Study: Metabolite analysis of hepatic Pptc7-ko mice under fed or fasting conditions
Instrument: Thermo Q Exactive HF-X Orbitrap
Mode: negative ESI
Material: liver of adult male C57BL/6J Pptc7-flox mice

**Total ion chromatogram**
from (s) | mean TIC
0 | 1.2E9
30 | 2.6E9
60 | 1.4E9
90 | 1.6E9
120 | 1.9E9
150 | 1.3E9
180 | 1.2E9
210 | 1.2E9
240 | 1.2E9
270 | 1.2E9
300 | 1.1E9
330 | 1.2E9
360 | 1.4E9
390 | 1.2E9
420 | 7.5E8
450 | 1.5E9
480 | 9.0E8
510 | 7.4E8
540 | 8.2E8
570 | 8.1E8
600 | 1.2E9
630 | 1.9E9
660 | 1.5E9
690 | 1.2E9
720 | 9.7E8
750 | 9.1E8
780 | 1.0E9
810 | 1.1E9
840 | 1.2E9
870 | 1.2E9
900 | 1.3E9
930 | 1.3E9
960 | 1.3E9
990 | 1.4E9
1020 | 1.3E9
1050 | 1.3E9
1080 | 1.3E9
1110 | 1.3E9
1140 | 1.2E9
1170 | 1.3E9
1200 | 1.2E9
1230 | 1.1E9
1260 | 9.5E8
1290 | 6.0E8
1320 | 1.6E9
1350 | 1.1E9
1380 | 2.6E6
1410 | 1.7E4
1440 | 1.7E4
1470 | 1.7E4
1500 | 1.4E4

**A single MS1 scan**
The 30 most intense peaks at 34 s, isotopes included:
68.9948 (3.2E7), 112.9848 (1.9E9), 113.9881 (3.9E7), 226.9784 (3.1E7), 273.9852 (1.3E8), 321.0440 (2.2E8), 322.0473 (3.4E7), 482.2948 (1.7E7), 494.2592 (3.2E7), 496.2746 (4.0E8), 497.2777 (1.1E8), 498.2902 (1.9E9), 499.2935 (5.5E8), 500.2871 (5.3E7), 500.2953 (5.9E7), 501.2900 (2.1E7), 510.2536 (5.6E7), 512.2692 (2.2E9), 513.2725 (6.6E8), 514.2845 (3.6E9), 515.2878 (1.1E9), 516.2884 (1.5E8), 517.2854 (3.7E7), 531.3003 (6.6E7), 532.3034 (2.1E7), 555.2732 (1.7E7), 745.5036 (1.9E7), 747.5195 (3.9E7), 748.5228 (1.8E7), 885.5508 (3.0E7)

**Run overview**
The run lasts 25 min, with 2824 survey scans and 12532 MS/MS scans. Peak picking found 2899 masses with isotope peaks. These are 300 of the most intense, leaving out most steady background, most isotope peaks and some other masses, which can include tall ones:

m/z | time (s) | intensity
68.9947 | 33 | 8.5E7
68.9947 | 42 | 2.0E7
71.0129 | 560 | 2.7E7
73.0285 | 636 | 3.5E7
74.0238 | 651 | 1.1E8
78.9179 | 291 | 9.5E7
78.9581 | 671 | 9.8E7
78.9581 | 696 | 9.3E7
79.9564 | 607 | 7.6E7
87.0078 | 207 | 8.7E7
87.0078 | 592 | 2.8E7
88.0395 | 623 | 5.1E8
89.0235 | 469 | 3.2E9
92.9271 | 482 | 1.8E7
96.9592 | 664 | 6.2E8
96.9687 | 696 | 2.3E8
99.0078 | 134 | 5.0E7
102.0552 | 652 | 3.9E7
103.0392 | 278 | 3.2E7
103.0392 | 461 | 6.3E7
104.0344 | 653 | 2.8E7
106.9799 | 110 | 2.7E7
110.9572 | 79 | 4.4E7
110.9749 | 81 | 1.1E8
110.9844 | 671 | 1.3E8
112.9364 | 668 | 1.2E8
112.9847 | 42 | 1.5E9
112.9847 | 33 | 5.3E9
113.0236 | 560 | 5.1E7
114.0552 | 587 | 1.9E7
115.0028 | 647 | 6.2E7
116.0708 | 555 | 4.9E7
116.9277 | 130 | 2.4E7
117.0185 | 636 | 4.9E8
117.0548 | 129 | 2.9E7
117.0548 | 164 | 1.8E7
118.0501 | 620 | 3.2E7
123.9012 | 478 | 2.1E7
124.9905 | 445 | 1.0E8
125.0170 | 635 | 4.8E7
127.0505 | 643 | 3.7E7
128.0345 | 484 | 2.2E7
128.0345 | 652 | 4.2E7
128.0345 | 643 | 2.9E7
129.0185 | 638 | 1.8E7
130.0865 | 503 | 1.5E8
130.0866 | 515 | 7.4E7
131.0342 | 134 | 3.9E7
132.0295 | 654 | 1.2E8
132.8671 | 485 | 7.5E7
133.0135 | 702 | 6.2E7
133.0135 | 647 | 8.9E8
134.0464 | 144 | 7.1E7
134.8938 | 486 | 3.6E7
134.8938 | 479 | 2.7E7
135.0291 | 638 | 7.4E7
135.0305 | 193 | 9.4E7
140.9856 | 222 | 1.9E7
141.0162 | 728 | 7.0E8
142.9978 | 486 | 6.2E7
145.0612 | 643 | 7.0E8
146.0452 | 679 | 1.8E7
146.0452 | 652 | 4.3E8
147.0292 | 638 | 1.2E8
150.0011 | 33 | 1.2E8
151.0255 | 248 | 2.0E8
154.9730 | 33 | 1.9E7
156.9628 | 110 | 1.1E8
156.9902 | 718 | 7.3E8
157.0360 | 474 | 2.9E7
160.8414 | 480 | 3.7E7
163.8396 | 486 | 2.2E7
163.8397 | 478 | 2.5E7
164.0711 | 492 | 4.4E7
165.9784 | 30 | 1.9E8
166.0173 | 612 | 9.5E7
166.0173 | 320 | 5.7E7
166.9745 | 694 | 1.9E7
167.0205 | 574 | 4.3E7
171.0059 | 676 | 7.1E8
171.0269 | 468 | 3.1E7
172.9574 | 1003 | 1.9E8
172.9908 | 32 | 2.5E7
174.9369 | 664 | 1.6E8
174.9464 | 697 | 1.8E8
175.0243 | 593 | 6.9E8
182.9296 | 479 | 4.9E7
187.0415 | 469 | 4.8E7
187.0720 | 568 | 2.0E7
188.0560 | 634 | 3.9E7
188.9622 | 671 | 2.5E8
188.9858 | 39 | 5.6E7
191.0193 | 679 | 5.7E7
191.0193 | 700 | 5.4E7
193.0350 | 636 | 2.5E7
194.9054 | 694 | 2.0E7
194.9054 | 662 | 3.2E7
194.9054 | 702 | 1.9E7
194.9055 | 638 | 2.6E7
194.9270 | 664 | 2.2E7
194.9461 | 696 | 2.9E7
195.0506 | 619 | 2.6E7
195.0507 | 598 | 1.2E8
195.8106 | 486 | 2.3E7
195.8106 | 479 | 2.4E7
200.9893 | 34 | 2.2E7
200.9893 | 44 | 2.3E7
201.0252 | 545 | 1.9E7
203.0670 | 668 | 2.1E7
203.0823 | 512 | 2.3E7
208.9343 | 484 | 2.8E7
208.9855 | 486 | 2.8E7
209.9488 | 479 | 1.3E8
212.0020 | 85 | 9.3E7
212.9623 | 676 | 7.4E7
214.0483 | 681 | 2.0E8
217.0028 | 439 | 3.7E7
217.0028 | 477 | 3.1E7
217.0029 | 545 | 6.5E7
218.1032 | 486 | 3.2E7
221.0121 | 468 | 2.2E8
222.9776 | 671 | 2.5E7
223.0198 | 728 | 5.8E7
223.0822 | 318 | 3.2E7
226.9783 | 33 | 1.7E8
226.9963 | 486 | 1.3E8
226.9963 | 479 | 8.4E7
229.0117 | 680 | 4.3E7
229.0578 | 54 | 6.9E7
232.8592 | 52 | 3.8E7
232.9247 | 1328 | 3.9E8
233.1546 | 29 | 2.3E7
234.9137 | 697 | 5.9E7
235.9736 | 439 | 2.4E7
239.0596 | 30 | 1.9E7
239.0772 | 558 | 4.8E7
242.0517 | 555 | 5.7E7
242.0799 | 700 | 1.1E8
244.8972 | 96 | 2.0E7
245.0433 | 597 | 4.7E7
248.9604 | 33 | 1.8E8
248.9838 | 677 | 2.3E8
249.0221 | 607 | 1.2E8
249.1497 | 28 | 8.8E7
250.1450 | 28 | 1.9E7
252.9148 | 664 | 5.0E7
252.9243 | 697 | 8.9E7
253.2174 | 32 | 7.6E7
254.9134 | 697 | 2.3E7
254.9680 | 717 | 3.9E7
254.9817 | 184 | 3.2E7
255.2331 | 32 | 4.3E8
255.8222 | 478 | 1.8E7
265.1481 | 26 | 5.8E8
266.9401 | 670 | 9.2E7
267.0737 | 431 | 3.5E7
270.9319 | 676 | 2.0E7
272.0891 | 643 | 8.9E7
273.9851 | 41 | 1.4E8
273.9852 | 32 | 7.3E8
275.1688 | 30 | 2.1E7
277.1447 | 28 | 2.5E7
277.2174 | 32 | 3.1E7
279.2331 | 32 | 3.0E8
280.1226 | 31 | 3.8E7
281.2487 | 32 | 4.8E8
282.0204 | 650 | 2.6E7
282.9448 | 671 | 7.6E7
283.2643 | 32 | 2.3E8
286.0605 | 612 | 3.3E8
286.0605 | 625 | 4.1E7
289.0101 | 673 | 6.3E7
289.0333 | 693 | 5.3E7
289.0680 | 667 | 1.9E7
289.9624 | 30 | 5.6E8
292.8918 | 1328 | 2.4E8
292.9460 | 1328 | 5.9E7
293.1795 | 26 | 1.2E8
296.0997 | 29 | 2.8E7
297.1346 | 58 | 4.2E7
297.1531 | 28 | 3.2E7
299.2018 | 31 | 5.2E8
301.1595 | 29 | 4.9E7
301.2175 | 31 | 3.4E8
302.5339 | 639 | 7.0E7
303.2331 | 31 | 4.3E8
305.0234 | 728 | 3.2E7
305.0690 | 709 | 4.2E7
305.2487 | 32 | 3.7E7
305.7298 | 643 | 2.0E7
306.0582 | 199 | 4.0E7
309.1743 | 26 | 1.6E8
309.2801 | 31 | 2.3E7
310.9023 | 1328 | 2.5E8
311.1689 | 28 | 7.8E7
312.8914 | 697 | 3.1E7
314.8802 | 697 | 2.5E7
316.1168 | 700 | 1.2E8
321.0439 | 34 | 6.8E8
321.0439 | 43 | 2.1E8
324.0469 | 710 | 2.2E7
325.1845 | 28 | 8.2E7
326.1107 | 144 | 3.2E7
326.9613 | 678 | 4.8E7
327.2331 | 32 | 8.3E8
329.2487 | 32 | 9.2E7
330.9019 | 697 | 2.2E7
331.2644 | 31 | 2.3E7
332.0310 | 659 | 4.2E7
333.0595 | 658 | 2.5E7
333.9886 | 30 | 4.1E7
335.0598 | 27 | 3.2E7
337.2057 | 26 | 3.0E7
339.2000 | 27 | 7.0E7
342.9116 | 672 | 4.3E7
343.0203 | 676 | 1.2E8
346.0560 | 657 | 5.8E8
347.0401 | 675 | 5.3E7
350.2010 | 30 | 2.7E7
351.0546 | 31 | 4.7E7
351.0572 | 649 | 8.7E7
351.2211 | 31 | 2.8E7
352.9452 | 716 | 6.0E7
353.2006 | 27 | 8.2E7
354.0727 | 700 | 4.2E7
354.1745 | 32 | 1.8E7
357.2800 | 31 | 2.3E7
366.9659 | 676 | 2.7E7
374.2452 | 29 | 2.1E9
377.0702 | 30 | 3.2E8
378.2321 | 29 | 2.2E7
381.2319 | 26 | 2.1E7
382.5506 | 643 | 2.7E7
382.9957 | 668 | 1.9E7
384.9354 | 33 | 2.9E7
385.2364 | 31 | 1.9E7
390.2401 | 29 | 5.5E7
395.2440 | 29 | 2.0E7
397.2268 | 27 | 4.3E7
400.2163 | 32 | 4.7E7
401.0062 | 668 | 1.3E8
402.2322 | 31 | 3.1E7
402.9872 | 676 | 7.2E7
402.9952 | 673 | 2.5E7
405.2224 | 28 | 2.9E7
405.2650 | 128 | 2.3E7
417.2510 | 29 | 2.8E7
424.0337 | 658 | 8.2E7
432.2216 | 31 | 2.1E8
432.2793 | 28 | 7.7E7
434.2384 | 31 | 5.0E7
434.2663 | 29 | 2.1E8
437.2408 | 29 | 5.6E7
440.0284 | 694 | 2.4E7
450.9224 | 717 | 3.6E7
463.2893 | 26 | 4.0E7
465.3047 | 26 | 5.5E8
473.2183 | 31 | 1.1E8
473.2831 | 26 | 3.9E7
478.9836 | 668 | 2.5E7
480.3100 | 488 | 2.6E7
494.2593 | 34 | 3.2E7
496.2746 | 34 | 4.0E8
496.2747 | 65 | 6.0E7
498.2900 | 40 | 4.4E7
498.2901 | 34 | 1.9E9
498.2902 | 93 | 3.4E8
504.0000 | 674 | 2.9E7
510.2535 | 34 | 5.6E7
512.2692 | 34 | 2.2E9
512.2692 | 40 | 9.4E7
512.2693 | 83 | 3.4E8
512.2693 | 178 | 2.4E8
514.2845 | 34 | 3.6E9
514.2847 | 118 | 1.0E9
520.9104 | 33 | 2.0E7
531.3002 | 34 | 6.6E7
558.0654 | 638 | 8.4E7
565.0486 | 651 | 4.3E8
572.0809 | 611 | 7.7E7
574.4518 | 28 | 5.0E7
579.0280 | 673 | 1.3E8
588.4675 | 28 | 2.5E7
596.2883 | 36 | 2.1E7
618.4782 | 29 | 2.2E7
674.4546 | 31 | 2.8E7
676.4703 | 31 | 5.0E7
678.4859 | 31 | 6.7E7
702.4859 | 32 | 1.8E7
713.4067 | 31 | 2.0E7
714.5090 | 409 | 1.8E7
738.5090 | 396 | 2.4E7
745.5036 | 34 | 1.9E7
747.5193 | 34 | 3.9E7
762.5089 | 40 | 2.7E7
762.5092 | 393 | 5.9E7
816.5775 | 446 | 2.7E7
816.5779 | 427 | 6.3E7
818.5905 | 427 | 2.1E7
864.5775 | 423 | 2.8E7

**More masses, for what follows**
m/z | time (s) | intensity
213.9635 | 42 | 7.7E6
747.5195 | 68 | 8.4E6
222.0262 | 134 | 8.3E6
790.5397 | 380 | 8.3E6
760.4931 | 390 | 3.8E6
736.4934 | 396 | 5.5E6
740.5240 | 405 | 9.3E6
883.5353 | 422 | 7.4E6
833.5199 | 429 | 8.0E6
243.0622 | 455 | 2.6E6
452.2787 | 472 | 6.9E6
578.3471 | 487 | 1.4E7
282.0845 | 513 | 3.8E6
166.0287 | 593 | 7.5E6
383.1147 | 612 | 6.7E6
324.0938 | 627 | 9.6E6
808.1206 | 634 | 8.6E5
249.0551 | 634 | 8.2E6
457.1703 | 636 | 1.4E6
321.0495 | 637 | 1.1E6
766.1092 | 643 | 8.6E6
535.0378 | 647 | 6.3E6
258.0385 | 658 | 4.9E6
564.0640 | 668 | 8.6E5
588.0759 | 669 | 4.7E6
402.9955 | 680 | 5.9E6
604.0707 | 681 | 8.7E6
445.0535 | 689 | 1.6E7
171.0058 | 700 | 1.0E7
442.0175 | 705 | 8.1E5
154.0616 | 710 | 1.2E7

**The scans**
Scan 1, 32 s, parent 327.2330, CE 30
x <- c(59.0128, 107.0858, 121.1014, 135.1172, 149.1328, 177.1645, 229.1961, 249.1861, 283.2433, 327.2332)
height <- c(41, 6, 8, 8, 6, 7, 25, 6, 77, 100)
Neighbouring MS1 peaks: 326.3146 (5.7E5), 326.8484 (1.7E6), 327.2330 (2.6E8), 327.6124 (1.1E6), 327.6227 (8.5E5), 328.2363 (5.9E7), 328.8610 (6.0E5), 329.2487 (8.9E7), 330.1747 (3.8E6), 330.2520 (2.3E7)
A weak lead: FA 22:6, C22H32O2, [M-H]-.

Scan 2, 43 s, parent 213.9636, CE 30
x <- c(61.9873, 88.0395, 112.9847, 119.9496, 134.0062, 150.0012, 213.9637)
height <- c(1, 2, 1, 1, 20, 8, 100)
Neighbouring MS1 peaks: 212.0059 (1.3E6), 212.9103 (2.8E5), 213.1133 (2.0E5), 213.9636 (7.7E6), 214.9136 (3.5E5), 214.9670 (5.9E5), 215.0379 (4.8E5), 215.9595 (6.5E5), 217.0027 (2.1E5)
[M-H]- of C7H5NO3S2; best candidate, uncertain: 2-Benzothiazolesulfonic acid, O=S(=O)(O)c1nc2ccccc2s1.
Fragment ions: 134.0062 C7H4NS-; 150.0012 C7H4NOS-; 213.9637 precursor
Possible structures for C7H5NO3S2 [M-H]- (probability): 2-Benzothiazolesulfonic acid, O=S(=O)(O)c1nc2ccccc2s1 0.63; not listed 0.37

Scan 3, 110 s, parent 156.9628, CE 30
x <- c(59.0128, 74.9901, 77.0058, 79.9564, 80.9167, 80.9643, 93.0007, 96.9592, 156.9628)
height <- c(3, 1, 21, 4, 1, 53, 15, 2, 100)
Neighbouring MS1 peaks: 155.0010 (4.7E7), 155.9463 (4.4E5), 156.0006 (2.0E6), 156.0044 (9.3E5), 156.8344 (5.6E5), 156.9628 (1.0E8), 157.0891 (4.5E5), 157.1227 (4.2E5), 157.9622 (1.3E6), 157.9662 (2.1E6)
[M-H]- of C2H6O4S2; best candidate, uncertain: 1-hydroxy-2-sulfosulfanylethane, O=S(=O)(O)SCCO. Likely class: Organic sulfuric acids and derivatives.
Fragment ions: 59.0128 C2H3O2-; 77.0058 C2H5OS-; 80.9643 HO3S-; 93.0007 C2H5O2S-; 156.9628 precursor
Possible structures for C2H6O4S2 [M-H]- (probability): 1-hydroxy-2-sulfosulfanylethane, O=S(=O)(O)SCCO 0.68; sulfosulfanyloxyethane, CCOSS(=O)(=O)O 0.06; not listed 0.26

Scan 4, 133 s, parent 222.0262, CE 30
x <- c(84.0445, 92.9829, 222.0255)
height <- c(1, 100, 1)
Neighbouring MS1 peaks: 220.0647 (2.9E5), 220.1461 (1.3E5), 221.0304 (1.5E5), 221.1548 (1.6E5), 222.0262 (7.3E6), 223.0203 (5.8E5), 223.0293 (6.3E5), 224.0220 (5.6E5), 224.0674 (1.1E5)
[M-H]- of C7H13NO3S2; a weak lead is 2-acetamido-3-(methylsulfanylmethylsulfanyl)propanoic acid, CSCSCC(NC(C)=O)C(=O)O or something close to it. Likely class: Carboxylic acids and derivatives.
Fragment ions: 92.9829 C2H5S2-; 222.0255 precursor
Possible structures for C7H13NO3S2 [M-H]- (probability): 2-acetamido-3-(methylsulfanylmethylsulfanyl)propanoic acid, CSCSCC(NC(C)=O)C(=O)O 0.36; not listed 0.64

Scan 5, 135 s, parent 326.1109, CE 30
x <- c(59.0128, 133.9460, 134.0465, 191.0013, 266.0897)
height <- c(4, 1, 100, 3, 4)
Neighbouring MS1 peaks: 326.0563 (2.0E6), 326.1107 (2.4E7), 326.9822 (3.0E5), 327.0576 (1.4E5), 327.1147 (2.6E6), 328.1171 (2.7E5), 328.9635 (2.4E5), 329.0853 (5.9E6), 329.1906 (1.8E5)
Likely Adenosine, Nc1ncnc2c1ncn2C1OC(CO)C(O)C1O (C10H13N5O4, [M+CH3COO]-). Likely class: Purine nucleosides.
Fragment ions: 59.0128 C2H3O2-; 134.0465 C5H4N5- deprotonated adenine
Possible structures for C10H13N5O4 [M+CH3COO]- (probability): Adenosine, Nc1ncnc2c1ncn2C1OC(CO)C(O)C1O 0.72; not listed 0.28

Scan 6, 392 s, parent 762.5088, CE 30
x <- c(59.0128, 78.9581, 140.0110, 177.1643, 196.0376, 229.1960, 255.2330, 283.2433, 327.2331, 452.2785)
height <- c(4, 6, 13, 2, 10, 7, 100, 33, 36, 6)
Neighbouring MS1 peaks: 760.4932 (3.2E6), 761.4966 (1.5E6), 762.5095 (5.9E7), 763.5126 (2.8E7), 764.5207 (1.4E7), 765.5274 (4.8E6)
Fragments are those of a phosphatidylethanolamine. Mass fits PE 16:0_22:6, C43H74NO8P, as [M-H]-.
Fragment ions: 59.0128 C2H3O2-; 78.9581 O3P-; 140.0110 C2H7NO4P-; 196.0376 C5H11NO5P-; 229.1960 C17H25-; 452.2785 C28H38NO4-

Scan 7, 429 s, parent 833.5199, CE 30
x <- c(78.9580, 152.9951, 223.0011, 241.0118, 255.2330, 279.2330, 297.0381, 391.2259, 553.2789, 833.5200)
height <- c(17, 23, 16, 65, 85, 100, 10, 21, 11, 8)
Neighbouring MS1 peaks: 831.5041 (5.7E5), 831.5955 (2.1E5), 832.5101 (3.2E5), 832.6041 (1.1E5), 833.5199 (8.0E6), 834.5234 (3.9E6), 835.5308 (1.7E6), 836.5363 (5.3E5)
Level 3: PI 16:0_18:2 | C43H79O13P | [M-H]-. Double-bond positions are not determined.
Fragment ions: 78.9580 O3P-; 152.9951 C3H6O5P-; 223.0011 C6H8O7P-; 297.0381 C16H9O6-; 391.2259 C26H31O3-; 833.5200 precursor

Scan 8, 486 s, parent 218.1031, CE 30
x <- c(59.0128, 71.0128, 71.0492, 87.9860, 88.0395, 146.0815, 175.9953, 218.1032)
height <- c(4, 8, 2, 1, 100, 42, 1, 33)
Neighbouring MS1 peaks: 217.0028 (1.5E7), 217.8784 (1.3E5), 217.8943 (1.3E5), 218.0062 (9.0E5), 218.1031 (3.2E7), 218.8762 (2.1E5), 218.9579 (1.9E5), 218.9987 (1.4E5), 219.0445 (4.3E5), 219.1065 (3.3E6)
pantothenic acid, C9H17NO5, [M-H]-, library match (level 2). SMILES CC(C)(CO)C(O)C(=O)NCCC(=O)O. Class: Organooxygen compounds.
Fragment ions: 59.0128 C2H3O2- acetate or sugar cross-ring ion; 71.0128 C3H3O2-; 71.0492 C4H7O- (*C(C)(C)CO); 88.0395 C3H6NO2-; 146.0815 C6H12NO3- (*NC(=O)C(O)C(C)(C)CO); 218.1032 precursor

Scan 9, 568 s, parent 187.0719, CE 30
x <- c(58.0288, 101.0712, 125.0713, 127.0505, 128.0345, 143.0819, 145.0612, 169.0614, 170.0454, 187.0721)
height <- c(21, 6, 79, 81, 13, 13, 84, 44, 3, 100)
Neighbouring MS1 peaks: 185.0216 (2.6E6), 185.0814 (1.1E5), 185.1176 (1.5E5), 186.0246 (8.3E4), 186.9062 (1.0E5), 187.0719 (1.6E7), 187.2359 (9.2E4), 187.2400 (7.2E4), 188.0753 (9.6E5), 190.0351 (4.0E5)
Level 2: Aceglutamide | C7H12N2O4 | [M-H]- | OC(=N)CCC(N=C(C)O)C(=O)O. (Organic acids and derivatives > Carboxylic acids and derivatives).
Fragment ions: 58.0288 C2H4NO-; 101.0712 C4H9N2O-; 125.0713 C6H9N2O-; 127.0505 C5H7N2O2-; 128.0345 C5H6NO3-; 143.0819 C6H11N2O2-; 145.0612 C5H9N2O3-; 169.0614 C7H9N2O3-; 170.0454 C7H8NO4-; 187.0721 precursor

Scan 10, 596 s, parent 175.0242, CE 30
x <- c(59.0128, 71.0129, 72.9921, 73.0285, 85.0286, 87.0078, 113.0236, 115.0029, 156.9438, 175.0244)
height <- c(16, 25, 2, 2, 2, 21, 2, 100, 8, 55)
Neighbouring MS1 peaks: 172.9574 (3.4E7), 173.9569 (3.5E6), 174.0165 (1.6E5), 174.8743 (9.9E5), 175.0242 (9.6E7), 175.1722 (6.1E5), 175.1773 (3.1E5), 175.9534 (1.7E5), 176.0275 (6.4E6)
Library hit: Ascorbic acid; C6H8O6; [M-H]-; O=C1OC(C(O)CO)C(O)=C1O. Alternative with the same formula: OCC(O)c1oc(O)c(O)c1O. Belongs to Organoheterocyclic compounds / Dihydrofurans.
Fragment ions: 59.0128 C2H3O2-; 71.0129 C3H3O2-; 72.9921 C2HO3-; 73.0285 C3H5O2-; 85.0286 C4H5O2-; 87.0078 C3H3O3-; 113.0236 C5H5O3-; 115.0029 C4H3O4-; 175.0244 precursor

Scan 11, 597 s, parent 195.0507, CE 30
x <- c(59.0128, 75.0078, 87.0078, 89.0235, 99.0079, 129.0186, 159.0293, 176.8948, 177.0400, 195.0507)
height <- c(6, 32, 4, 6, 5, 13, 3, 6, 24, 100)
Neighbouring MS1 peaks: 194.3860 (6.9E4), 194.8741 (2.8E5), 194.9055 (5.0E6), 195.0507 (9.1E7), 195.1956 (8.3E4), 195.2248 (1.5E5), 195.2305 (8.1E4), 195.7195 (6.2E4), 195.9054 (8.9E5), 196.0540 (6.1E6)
Level 3: C6H12O7 | [M-H]- | Gluconic acid or isomer | O=C(O)C(O)C(O)C(O)C(O)CO. Compound class: Organic oxygen compounds / Organooxygen compounds.
Fragment ions: 59.0128 C2H3O2-; 75.0078 C2H3O3-; 87.0078 C3H3O3-; 89.0235 C3H5O3-; 99.0079 C4H3O3-; 129.0186 C5H5O4-; 159.0293 C6H7O5-; 177.0400 C6H9O6-; 195.0507 precursor

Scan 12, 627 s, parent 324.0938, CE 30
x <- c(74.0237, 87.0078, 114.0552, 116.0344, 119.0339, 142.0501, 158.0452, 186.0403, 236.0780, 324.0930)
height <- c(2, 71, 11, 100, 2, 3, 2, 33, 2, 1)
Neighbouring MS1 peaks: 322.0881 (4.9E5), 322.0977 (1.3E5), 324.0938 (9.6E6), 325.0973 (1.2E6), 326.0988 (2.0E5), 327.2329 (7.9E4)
Level 2: N-Glycolylneuraminic acid | C11H19NO10 | [M-H]- | O=C(CO)NC1C(O)CC(O)(C(=O)O)OC1C(O)C(O)CO. (Organooxygen compounds).
Fragment ions: 87.0078 C3H3O3-; 114.0552 C5H8NO2-; 116.0344 C4H6NO3-; 186.0403 C7H8NO5-; 324.0930 precursor

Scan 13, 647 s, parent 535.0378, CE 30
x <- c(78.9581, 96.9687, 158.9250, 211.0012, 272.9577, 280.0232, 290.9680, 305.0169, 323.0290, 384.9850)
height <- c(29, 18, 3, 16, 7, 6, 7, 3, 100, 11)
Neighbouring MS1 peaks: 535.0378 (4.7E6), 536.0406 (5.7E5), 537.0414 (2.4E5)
[M-H]-, C14H22N2O16P2, O=c1ccn(C2OC(COP(=O)(O)OP(=O)(O)OC3OCC(O)C(O)C3O)C(O)C2O)c(=O)[nH]1, UDP-xylose [level 2] A positional isomer or stereoisomer could give the same spectrum. Class: Nucleosides, nucleotides, and analogues / Pyrimidine nucleotides.
Fragment ions: 78.9581 O3P-; 96.9687 H2O4P-; 211.0012 C5H8O7P-; 323.0290 C7H17O10P2-

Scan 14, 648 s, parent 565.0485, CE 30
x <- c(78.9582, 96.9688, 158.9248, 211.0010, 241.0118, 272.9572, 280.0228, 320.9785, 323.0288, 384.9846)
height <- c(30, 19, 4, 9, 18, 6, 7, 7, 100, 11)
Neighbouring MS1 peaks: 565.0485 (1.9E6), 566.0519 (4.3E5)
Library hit: Uridine diphosphate glucose; C15H24N2O17P2; [M-H]-; [nH]1c(=O)ccn(C2OC(COP(=O)(O)OP(=O)(O)OC3OC(CO)C(O)C(O)C3O)C(O)C2O)c1=O. Stereochemistry is not determined. Class: Pyrimidine nucleotides.
Fragment ions: 78.9582 O3P-; 96.9688 H2O4P-; 211.0010 C5H8O7P-; 323.0288 C7H17O10P2-; 384.9846 C14H11O9P2-

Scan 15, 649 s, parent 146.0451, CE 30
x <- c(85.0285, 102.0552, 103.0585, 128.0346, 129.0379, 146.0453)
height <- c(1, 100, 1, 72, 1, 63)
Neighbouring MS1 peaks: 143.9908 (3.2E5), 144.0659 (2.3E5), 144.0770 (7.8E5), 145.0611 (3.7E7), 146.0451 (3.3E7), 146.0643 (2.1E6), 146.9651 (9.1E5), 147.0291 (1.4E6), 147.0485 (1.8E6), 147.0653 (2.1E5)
C5H9NO4, seen as [M-H]-; assigned to glutamic acid, NC(CCC(=O)O)C(=O)O. Likely class: Carboxylic acids and derivatives.
Fragment ions: 102.0552 C4H8NO2-; 128.0346 C5H6NO3-; 146.0453 precursor
Possible structures for C5H9NO4 [M-H]- (probability): glutamic acid, NC(CCC(=O)O)C(=O)O 0.96; not listed 0.04

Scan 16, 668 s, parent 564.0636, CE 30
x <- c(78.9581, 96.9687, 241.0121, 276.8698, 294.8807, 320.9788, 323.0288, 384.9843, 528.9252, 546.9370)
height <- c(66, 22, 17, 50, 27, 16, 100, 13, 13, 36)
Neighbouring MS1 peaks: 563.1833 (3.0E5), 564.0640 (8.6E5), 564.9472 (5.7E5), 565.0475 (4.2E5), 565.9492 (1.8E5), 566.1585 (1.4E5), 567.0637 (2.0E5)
[M-H]- of C15H25N3O16P2; a weak lead is NC1C(CO)OC(OP(=O)(O)OP(=O)(O)OCC2OC(n3ccc(=O)[nH]c3=O)C(O)C2O)C(O)C1O or something close to it. Likely class: Pyrimidine nucleotides.
Fragment ions: 78.9581 O3P-; 96.9687 H2O4P-; 323.0288 C7H17O10P2-

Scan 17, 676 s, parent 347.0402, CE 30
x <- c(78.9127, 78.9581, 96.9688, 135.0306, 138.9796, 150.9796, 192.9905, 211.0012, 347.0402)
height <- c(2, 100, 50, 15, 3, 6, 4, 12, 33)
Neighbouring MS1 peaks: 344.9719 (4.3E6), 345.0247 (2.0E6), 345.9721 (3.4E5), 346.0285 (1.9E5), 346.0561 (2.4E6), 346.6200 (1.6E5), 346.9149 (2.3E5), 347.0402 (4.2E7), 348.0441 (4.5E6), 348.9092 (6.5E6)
Inosine-5'-monophosphate, C10H13N4O8P, [M-H]-, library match (level 2). SMILES O=P(O)(O)OCC1OC(n2cnc3c(O)ncnc32)C(O)C1O. (Purine nucleotides).
Fragment ions: 78.9581 O3P- metaphosphate; 96.9688 H2O4P- dihydrogen phosphate; 135.0306 C5H3N4O- (*n1cnc2c(O)ncnc21); 138.9796 C2H4O5P-; 150.9796 C3H4O5P-; 347.0402 precursor

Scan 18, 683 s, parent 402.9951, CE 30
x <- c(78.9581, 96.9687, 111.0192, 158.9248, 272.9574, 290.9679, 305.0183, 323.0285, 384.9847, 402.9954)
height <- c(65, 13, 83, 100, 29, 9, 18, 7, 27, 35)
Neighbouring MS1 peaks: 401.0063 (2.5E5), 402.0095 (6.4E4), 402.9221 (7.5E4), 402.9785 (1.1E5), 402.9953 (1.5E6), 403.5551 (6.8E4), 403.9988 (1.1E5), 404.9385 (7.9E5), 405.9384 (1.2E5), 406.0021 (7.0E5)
C9H14N2O12P2, seen as [M-H]-. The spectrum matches Uridine 5'-diphosphate, O=c1ccn(C2OC(COP(=O)(O)OP(=O)(O)O)C(O)C2O)c(=O)[nH]1 (MSI level 2). Class: Nucleosides, nucleotides, and analogues > Pyrimidine nucleotides.
Fragment ions: 78.9581 O3P- metaphosphate; 96.9687 H2O4P- dihydrogen phosphate; 111.0192 C4H3N2O2- (*n1ccc(=O)[nH]c1=O); 272.9574 C8H5NO6P2-•; 323.0285 C9H12N2O9P- (*OP(=O)(O)OCC1OC(n2ccc(=O)[nH]c2=O)C(O)C1O); 402.9954 precursor

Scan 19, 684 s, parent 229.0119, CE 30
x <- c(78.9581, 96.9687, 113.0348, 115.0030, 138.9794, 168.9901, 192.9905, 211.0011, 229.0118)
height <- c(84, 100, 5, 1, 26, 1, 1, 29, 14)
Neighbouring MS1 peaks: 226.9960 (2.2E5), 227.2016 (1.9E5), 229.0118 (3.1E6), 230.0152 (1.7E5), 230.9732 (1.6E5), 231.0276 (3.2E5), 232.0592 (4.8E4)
[M-H]-, C5H11O8P, O=CC(O)C(O)C(O)COP(=O)(O)O, Ribose-5-phosphate [level 2] The spectrum does not separate it from Ribose 5-phosphate (O=P(O)(O)OCC1OC(O)C(O)C1O). Belongs to Organic oxygen compounds / Organooxygen compounds.
Fragment ions: 78.9581 O3P-; 96.9687 H2O4P-; 138.9794 C2H4O5P-; 168.9901 C3H6O6P-; 192.9905 C5H6O6P-; 229.0118 precursor

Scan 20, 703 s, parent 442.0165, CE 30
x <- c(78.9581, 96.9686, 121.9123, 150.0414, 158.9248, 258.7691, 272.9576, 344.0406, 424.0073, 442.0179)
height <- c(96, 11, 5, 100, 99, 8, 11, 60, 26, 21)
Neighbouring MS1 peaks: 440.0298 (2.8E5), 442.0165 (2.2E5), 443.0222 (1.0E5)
Neutral formula C10H15N5O11P2 ([M-H]-); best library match Guanosine diphosphate, SMILES Nc1nc(=O)c2ncn(C3OC(COP(=O)(O)OP(=O)(O)O)C(O)C3O)c2[nH]1. Compound class: Purine nucleotides.
Fragment ions: 78.9581 O3P- metaphosphate; 96.9686 H2O4P- dihydrogen phosphate; 150.0414 C5H4N5O- (*n1cnc2c(=O)nc(N)[nH]c21); 442.0179 precursor

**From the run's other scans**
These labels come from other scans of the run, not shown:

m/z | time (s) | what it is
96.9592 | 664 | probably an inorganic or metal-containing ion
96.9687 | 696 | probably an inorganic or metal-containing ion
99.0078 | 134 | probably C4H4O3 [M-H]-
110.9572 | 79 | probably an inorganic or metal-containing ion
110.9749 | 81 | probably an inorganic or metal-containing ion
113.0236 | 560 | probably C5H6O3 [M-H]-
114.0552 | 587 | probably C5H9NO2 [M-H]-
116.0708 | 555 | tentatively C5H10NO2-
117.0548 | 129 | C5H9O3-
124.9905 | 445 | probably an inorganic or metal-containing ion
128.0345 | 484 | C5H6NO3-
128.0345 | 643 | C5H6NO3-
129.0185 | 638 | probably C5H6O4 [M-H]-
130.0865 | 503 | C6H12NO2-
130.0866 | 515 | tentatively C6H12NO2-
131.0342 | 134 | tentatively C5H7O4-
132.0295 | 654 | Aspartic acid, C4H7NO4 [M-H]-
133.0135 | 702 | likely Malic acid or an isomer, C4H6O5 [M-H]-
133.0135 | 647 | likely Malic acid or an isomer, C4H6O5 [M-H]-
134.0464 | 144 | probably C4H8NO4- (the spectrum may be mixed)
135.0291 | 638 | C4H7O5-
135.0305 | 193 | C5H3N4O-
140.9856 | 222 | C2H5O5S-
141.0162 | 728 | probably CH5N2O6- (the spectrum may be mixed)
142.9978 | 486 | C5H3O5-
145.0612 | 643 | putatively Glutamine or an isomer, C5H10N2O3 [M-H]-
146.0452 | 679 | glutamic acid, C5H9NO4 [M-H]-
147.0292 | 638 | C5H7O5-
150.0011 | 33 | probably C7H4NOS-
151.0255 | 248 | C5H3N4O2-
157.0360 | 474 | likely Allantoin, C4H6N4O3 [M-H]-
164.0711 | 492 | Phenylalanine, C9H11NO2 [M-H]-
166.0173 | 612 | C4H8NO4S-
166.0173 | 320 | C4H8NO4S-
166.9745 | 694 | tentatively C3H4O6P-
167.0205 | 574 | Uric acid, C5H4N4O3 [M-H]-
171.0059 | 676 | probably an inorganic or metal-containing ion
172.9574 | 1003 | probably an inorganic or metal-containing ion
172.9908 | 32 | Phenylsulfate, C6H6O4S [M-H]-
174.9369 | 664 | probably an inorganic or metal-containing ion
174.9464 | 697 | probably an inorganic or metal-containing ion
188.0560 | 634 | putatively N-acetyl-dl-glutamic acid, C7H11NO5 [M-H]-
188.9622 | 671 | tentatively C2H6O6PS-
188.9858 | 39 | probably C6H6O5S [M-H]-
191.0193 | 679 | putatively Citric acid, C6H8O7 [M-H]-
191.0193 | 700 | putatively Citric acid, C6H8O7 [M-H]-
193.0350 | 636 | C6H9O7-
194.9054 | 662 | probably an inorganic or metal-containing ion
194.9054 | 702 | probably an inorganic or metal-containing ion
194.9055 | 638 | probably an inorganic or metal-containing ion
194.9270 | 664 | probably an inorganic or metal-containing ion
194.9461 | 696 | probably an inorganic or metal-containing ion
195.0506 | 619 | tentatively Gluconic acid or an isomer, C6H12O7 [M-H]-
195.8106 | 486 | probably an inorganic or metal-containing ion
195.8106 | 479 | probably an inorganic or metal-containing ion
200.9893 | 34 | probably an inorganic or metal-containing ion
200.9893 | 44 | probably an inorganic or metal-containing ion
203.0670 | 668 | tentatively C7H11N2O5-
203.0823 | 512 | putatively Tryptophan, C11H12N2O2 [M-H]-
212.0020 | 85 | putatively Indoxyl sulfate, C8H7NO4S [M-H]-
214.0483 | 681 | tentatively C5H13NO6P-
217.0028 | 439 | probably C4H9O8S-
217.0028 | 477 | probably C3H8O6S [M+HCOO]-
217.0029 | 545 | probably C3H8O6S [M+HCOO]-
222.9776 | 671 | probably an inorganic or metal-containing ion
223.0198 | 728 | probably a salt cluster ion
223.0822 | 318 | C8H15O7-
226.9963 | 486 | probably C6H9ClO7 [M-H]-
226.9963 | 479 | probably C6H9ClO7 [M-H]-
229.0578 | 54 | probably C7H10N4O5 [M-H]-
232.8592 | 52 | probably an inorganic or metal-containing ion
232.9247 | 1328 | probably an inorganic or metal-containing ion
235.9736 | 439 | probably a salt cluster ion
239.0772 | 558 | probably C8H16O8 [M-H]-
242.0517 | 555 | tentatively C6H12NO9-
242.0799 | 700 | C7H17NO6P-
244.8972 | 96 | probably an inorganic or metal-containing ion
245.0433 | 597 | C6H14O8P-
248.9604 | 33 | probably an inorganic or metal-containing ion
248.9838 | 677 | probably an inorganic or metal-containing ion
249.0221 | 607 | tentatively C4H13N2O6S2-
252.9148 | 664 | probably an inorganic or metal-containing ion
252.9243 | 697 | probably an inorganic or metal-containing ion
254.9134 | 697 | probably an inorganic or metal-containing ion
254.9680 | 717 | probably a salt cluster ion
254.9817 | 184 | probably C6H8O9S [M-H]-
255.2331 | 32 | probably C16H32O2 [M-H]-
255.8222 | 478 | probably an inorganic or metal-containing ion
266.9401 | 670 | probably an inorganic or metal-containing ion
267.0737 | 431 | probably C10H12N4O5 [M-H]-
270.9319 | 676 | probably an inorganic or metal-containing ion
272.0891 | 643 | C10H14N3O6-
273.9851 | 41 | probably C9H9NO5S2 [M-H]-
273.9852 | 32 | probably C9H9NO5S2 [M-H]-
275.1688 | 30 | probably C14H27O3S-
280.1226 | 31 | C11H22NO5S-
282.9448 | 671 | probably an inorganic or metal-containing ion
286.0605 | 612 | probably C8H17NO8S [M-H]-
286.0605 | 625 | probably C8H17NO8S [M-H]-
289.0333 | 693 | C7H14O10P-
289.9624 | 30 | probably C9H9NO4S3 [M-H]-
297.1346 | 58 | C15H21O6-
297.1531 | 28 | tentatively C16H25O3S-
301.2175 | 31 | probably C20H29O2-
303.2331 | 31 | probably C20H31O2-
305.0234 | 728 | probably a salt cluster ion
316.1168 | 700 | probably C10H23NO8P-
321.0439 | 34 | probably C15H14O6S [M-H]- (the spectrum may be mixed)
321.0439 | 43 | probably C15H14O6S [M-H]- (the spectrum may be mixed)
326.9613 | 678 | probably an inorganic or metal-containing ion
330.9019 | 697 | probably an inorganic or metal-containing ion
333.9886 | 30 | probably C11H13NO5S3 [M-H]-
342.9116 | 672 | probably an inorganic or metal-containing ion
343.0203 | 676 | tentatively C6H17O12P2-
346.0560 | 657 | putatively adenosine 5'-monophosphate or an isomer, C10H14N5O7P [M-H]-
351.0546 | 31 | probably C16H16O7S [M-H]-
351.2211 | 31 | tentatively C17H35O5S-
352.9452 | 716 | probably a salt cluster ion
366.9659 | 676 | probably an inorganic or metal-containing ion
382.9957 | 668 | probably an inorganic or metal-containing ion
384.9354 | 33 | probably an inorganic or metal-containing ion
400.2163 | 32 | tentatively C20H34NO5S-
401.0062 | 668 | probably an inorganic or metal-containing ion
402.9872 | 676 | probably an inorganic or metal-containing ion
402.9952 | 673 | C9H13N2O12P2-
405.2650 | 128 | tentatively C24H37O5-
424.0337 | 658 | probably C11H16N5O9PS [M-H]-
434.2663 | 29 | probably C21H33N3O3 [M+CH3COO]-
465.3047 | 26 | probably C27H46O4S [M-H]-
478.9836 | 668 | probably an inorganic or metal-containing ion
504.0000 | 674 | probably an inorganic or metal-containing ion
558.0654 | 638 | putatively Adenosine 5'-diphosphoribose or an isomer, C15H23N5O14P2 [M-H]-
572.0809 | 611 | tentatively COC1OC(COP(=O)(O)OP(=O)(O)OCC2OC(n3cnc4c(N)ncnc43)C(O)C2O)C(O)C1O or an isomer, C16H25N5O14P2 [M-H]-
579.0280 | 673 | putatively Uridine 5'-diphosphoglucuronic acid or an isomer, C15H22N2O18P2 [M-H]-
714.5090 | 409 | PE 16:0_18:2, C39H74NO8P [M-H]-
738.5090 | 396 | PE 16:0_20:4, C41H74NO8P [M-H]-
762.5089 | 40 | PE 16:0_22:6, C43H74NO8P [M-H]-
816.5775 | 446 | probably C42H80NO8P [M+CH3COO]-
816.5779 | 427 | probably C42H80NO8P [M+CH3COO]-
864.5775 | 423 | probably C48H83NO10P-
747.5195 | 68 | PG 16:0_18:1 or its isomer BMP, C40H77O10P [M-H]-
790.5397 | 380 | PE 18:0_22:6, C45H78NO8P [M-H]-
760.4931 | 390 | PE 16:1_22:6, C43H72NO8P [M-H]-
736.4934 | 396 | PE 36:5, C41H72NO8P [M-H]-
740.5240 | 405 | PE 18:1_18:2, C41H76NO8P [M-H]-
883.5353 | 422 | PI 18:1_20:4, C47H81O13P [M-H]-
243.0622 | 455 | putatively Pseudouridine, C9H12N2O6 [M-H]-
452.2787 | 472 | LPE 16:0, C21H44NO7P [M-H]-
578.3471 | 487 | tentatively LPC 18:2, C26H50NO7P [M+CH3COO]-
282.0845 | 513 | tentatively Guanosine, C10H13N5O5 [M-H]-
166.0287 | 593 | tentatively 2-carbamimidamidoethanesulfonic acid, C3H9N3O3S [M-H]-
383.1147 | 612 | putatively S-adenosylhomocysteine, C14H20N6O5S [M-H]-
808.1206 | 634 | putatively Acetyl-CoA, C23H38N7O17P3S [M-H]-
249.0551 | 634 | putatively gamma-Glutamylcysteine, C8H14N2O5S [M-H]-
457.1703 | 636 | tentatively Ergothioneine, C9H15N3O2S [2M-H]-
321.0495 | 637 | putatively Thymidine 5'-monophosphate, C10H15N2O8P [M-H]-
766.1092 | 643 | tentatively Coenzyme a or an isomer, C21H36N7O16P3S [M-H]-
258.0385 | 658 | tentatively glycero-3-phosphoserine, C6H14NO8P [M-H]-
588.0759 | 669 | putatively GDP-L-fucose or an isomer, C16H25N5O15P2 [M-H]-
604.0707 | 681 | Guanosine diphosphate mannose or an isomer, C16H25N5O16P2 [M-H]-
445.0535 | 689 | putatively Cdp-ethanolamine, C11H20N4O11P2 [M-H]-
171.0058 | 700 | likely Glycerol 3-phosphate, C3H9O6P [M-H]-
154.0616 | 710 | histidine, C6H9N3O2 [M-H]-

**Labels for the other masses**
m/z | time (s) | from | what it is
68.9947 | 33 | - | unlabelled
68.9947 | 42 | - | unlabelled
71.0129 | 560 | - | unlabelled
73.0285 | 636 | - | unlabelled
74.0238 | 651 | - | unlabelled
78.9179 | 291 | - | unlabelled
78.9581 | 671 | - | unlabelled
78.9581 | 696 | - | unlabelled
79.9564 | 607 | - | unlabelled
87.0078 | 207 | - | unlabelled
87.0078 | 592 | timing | probably an in-source fragment of the molecule that gives 175.0243 (putatively Ascorbic acid or an isomer)
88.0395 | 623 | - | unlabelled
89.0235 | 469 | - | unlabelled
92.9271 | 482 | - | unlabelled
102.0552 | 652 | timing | probably an in-source fragment of the molecule that gives 146.0452 (glutamic acid)
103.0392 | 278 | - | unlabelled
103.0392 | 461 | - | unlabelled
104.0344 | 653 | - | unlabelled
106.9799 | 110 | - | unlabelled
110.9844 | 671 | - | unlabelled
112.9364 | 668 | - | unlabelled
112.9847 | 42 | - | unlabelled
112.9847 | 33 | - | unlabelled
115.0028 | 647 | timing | probably [M-H-H2O]- of the molecule that gives 133.0135 (likely Malic acid or an isomer)
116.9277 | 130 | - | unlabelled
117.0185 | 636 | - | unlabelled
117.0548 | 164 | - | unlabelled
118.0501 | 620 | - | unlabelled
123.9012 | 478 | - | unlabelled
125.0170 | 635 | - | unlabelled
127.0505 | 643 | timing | probably [M-H-H2O]- of the molecule that gives 145.0612 (putatively Glutamine or an isomer)
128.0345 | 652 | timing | probably [M-H-H2O]- of the molecule that gives 146.0452 (glutamic acid)
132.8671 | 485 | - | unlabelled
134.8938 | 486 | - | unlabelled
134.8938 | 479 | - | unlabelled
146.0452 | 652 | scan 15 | glutamic acid, C5H9NO4 [M-H]-
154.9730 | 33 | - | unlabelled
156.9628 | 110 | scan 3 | tentatively 1-hydroxy-2-sulfosulfanylethane, C2H6O4S2 [M-H]-
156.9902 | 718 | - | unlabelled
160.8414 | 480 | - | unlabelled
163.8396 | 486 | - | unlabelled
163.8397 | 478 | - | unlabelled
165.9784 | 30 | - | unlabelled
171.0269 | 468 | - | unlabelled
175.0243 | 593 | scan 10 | putatively Ascorbic acid or an isomer, C6H8O6 [M-H]-
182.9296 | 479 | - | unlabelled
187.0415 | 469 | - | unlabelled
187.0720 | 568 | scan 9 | putatively Aceglutamide, C7H12N2O4 [M-H]-
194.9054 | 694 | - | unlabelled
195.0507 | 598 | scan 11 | tentatively Gluconic acid or an isomer, C6H12O7 [M-H]-
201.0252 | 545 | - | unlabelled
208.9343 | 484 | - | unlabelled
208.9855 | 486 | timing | probably [M-H-H2O]- of the molecule that gives 226.9963 (C6H9ClO7)
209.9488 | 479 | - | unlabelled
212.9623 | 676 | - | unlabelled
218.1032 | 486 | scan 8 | putatively pantothenic acid, C9H17NO5 [M-H]-
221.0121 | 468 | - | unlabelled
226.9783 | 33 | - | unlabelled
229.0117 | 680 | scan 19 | putatively Ribose-5-phosphate or an isomer, C5H11O8P [M-H]-
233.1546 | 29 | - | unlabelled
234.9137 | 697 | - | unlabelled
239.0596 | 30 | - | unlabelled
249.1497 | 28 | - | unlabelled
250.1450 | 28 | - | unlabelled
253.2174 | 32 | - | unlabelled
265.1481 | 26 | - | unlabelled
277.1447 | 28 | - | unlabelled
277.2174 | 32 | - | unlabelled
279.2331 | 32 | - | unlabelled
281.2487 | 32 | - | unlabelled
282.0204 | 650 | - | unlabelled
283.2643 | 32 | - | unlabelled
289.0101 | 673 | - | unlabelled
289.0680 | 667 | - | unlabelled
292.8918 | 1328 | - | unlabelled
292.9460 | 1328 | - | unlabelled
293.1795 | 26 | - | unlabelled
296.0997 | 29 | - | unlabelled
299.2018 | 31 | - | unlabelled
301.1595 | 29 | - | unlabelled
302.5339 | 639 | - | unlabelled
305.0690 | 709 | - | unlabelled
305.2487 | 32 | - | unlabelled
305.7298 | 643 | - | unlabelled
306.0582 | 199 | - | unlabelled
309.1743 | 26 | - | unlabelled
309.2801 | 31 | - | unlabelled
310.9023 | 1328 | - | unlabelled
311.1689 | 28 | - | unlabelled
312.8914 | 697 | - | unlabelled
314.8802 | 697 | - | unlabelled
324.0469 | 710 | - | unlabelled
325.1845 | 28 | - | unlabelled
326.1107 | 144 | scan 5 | likely Adenosine, C10H13N5O4 [M+CH3COO]-
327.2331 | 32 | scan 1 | tentatively FA 22:6, C22H32O2 [M-H]-
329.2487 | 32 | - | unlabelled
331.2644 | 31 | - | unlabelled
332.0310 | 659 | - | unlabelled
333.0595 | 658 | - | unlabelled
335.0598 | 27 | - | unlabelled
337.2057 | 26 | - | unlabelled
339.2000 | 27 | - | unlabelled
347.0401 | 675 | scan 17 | putatively Inosine-5'-monophosphate, C10H13N4O8P [M-H]-
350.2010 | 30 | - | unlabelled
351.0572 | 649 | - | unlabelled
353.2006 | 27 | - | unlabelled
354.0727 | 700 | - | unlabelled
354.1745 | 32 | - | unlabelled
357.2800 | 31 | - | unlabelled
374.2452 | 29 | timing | probably [M-H]- of the molecule that gives 434.2663 (C21H33N3O3)
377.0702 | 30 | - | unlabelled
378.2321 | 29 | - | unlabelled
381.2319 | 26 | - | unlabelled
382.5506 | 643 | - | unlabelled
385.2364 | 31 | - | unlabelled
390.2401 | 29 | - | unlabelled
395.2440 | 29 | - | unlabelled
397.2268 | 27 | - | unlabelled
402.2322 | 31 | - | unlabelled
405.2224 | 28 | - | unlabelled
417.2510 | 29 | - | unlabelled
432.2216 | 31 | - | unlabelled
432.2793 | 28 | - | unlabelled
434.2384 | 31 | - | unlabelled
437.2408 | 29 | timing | probably [M+NO3]- of the molecule that gives 434.2663 (C21H33N3O3)
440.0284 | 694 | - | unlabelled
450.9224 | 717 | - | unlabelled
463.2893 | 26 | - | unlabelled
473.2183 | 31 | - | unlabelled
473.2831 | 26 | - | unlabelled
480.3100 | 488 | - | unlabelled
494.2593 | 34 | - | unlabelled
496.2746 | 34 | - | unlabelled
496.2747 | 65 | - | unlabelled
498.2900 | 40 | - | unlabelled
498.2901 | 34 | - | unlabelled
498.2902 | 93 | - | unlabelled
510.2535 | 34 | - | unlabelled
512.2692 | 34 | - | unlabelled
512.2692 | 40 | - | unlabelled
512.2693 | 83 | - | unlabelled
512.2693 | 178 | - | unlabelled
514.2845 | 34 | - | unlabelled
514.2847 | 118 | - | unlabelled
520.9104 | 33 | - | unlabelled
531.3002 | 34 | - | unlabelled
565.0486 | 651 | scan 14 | putatively Uridine diphosphate glucose or an isomer, C15H24N2O17P2 [M-H]-
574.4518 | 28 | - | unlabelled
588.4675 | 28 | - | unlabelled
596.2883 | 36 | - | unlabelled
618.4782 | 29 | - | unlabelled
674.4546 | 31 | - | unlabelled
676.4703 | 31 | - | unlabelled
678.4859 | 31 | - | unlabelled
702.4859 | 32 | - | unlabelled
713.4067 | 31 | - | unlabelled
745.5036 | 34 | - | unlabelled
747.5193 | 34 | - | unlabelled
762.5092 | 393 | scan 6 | PE 16:0_22:6, C43H74NO8P [M-H]-
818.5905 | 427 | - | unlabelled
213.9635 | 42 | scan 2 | tentatively 2-Benzothiazolesulfonic acid, C7H5NO3S2 [M-H]-, usually a lab contaminant
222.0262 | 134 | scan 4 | tentatively 2-acetamido-3-(methylsulfanylmethylsulfanyl)propanoic acid or an isomer, C7H13NO3S2 [M-H]-
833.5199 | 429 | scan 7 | PI 16:0_18:2, C43H79O13P [M-H]-
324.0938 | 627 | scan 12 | putatively N-Glycolylneuraminic acid, C11H19NO10 [M-H]-
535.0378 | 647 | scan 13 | putatively UDP-xylose or an isomer, C14H22N2O16P2 [M-H]-
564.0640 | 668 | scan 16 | tentatively NC1C(CO)OC(OP(=O)(O)OP(=O)(O)OCC2OC(n3ccc(=O)[nH]c3=O)C(O)C2O)C(O)C1O or an isomer, C15H25N3O16P2 [M-H]-
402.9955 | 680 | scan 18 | putatively Uridine 5'-diphosphate, C9H14N2O12P2 [M-H]-
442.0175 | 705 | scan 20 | putatively Guanosine diphosphate, C10H15N5O11P2 [M-H]-

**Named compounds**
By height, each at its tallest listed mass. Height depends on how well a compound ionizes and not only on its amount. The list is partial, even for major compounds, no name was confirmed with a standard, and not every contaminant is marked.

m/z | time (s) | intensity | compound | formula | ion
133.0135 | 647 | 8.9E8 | likely Malic acid or an isomer | C4H6O5 | [M-H]-
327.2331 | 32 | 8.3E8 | tentatively FA 22:6 | C22H32O2 | [M-H]-
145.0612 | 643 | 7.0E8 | putatively Glutamine or an isomer | C5H10N2O3 | [M-H]-
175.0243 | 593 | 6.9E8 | putatively Ascorbic acid or an isomer | C6H8O6 | [M-H]-
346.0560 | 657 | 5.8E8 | putatively adenosine 5'-monophosphate or an isomer | C10H14N5O7P | [M-H]-
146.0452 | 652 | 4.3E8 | glutamic acid | C5H9NO4 | [M-H]-
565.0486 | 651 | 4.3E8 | putatively Uridine diphosphate glucose or an isomer | C15H24N2O17P2 | [M-H]-
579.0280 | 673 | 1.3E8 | putatively Uridine 5'-diphosphoglucuronic acid or an isomer | C15H22N2O18P2 | [M-H]-
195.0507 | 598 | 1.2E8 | tentatively Gluconic acid or an isomer | C6H12O7 | [M-H]-
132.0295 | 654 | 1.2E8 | Aspartic acid | C4H7NO4 | [M-H]-
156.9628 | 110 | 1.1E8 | tentatively 1-hydroxy-2-sulfosulfanylethane | C2H6O4S2 | [M-H]-
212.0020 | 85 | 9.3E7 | putatively Indoxyl sulfate | C8H7NO4S | [M-H]-
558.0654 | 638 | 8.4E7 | putatively Adenosine 5'-diphosphoribose or an isomer | C15H23N5O14P2 | [M-H]-
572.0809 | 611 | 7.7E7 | tentatively COC1OC(COP(=O)(O)OP(=O)(O)OCC2OC(n3cnc4c(N)ncnc43)C(O)C2O)C(O)C1O or an isomer | C16H25N5O14P2 | [M-H]-
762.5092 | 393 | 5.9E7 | PE 16:0_22:6 | C43H74NO8P | [M-H]-
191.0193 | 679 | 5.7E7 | putatively Citric acid | C6H8O7 | [M-H]-
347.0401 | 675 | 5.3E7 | putatively Inosine-5'-monophosphate | C10H13N4O8P | [M-H]-
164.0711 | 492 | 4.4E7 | Phenylalanine | C9H11NO2 | [M-H]-
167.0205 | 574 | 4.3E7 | Uric acid | C5H4N4O3 | [M-H]-
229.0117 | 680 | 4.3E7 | putatively Ribose-5-phosphate or an isomer | C5H11O8P | [M-H]-
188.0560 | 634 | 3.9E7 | putatively N-acetyl-dl-glutamic acid | C7H11NO5 | [M-H]-
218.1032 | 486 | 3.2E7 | putatively pantothenic acid | C9H17NO5 | [M-H]-
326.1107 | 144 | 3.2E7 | likely Adenosine | C10H13N5O4 | [M+CH3COO]-
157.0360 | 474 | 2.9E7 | likely Allantoin | C4H6N4O3 | [M-H]-
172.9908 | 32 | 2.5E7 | Phenylsulfate | C6H6O4S | [M-H]-
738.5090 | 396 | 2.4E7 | PE 16:0_20:4 | C41H74NO8P | [M-H]-
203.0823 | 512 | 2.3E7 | putatively Tryptophan | C11H12N2O2 | [M-H]-
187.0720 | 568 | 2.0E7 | putatively Aceglutamide | C7H12N2O4 | [M-H]-
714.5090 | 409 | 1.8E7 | PE 16:0_18:2 | C39H74NO8P | [M-H]-
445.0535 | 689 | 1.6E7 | putatively Cdp-ethanolamine | C11H20N4O11P2 | [M-H]-
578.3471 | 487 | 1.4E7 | tentatively LPC 18:2 | C26H50NO7P | [M+CH3COO]-
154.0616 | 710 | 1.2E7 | histidine | C6H9N3O2 | [M-H]-
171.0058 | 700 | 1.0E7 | likely Glycerol 3-phosphate | C3H9O6P | [M-H]-
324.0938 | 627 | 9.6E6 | putatively N-Glycolylneuraminic acid | C11H19NO10 | [M-H]-
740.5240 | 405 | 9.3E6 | PE 18:1_18:2 | C41H76NO8P | [M-H]-
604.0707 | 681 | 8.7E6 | Guanosine diphosphate mannose or an isomer | C16H25N5O16P2 | [M-H]-
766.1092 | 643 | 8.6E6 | tentatively Coenzyme a or an isomer | C21H36N7O16P3S | [M-H]-
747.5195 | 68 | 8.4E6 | PG 16:0_18:1 or its isomer BMP | C40H77O10P | [M-H]-
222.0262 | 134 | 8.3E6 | tentatively 2-acetamido-3-(methylsulfanylmethylsulfanyl)propanoic acid or an isomer | C7H13NO3S2 | [M-H]-
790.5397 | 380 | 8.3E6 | PE 18:0_22:6 | C45H78NO8P | [M-H]-
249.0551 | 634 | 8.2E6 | putatively gamma-Glutamylcysteine | C8H14N2O5S | [M-H]-
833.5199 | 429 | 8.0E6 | PI 16:0_18:2 | C43H79O13P | [M-H]-
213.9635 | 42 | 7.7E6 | tentatively 2-Benzothiazolesulfonic acid, usually a lab contaminant | C7H5NO3S2 | [M-H]-
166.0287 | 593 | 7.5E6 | tentatively 2-carbamimidamidoethanesulfonic acid | C3H9N3O3S | [M-H]-
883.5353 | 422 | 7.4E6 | PI 18:1_20:4 | C47H81O13P | [M-H]-
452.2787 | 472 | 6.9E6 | LPE 16:0 | C21H44NO7P | [M-H]-
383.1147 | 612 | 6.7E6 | putatively S-adenosylhomocysteine | C14H20N6O5S | [M-H]-
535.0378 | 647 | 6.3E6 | putatively UDP-xylose or an isomer | C14H22N2O16P2 | [M-H]-
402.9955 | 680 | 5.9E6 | putatively Uridine 5'-diphosphate | C9H14N2O12P2 | [M-H]-
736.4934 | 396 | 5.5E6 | PE 36:5 | C41H72NO8P | [M-H]-
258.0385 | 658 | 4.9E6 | tentatively glycero-3-phosphoserine | C6H14NO8P | [M-H]-
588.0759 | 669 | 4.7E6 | putatively GDP-L-fucose or an isomer | C16H25N5O15P2 | [M-H]-
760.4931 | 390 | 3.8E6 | PE 16:1_22:6 | C43H72NO8P | [M-H]-
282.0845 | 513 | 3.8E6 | tentatively Guanosine | C10H13N5O5 | [M-H]-
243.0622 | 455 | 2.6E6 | putatively Pseudouridine | C9H12N2O6 | [M-H]-
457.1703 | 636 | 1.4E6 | tentatively Ergothioneine | C9H15N3O2S | [2M-H]-
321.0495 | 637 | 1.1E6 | putatively Thymidine 5'-monophosphate | C10H15N2O8P | [M-H]-
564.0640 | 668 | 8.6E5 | tentatively NC1C(CO)OC(OP(=O)(O)OP(=O)(O)OCC2OC(n3ccc(=O)[nH]c3=O)C(O)C2O)C(O)C1O or an isomer | C15H25N3O16P2 | [M-H]-
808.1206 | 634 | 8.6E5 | putatively Acetyl-CoA | C23H38N7O17P3S | [M-H]-
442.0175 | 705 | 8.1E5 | putatively Guanosine diphosphate | C10H15N5O11P2 | [M-H]-

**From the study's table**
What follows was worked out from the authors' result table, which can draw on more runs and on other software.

Title: Central carbon metabolites in mouse liver (HILIC negative mode), wild-type and hepatic Pptc7 knockout, fed and fasted

Adult male C57BL/6J mice received either an AAV8 vector carrying Cre, which deletes Pptc7 in the liver, or an empty control vector. They were then fasted for 18 hours or left fed, and their livers were snap-frozen. PPTC7 restrains mitophagy mediated by BNIP3 and NIX, and during fasting it helps the liver keep its mitochondrial mass and make glucose. This page pools every group to describe a targeted panel of glycolytic, TCA-cycle, pentose-phosphate and adenine-nucleotide metabolites measured in negative ion mode.

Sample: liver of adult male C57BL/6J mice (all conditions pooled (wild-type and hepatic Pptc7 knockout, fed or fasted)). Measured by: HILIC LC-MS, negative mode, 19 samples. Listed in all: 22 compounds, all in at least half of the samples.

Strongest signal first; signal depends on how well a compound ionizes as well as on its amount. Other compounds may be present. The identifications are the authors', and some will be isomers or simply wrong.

Lactic acid
Malic acid
AMP
Adenine
Glycerol 3-phosphate
Succinic acid
Pyruvic acid
ADP
Fumaric acid
Adenosine
Citric acid
IMP
Ribose 5-phosphate
Sedoheptulose 7-phosphate
Glucose 6-phosphate
ATP
Fructose 6-phosphate
2-Oxoglutaric acid
Phosphoenolpyruvic acid
cis-Aconitic acid
2-Phosphoglyceric acid
Erythrose 4-phosphate

Lactate and malate lead the panel, followed by AMP, adenine and glycerol 3-phosphate. AMP and ADP rank well above ATP, which often happens when ATP is broken down after tissue collection and should not be taken as the cell's energy charge in life.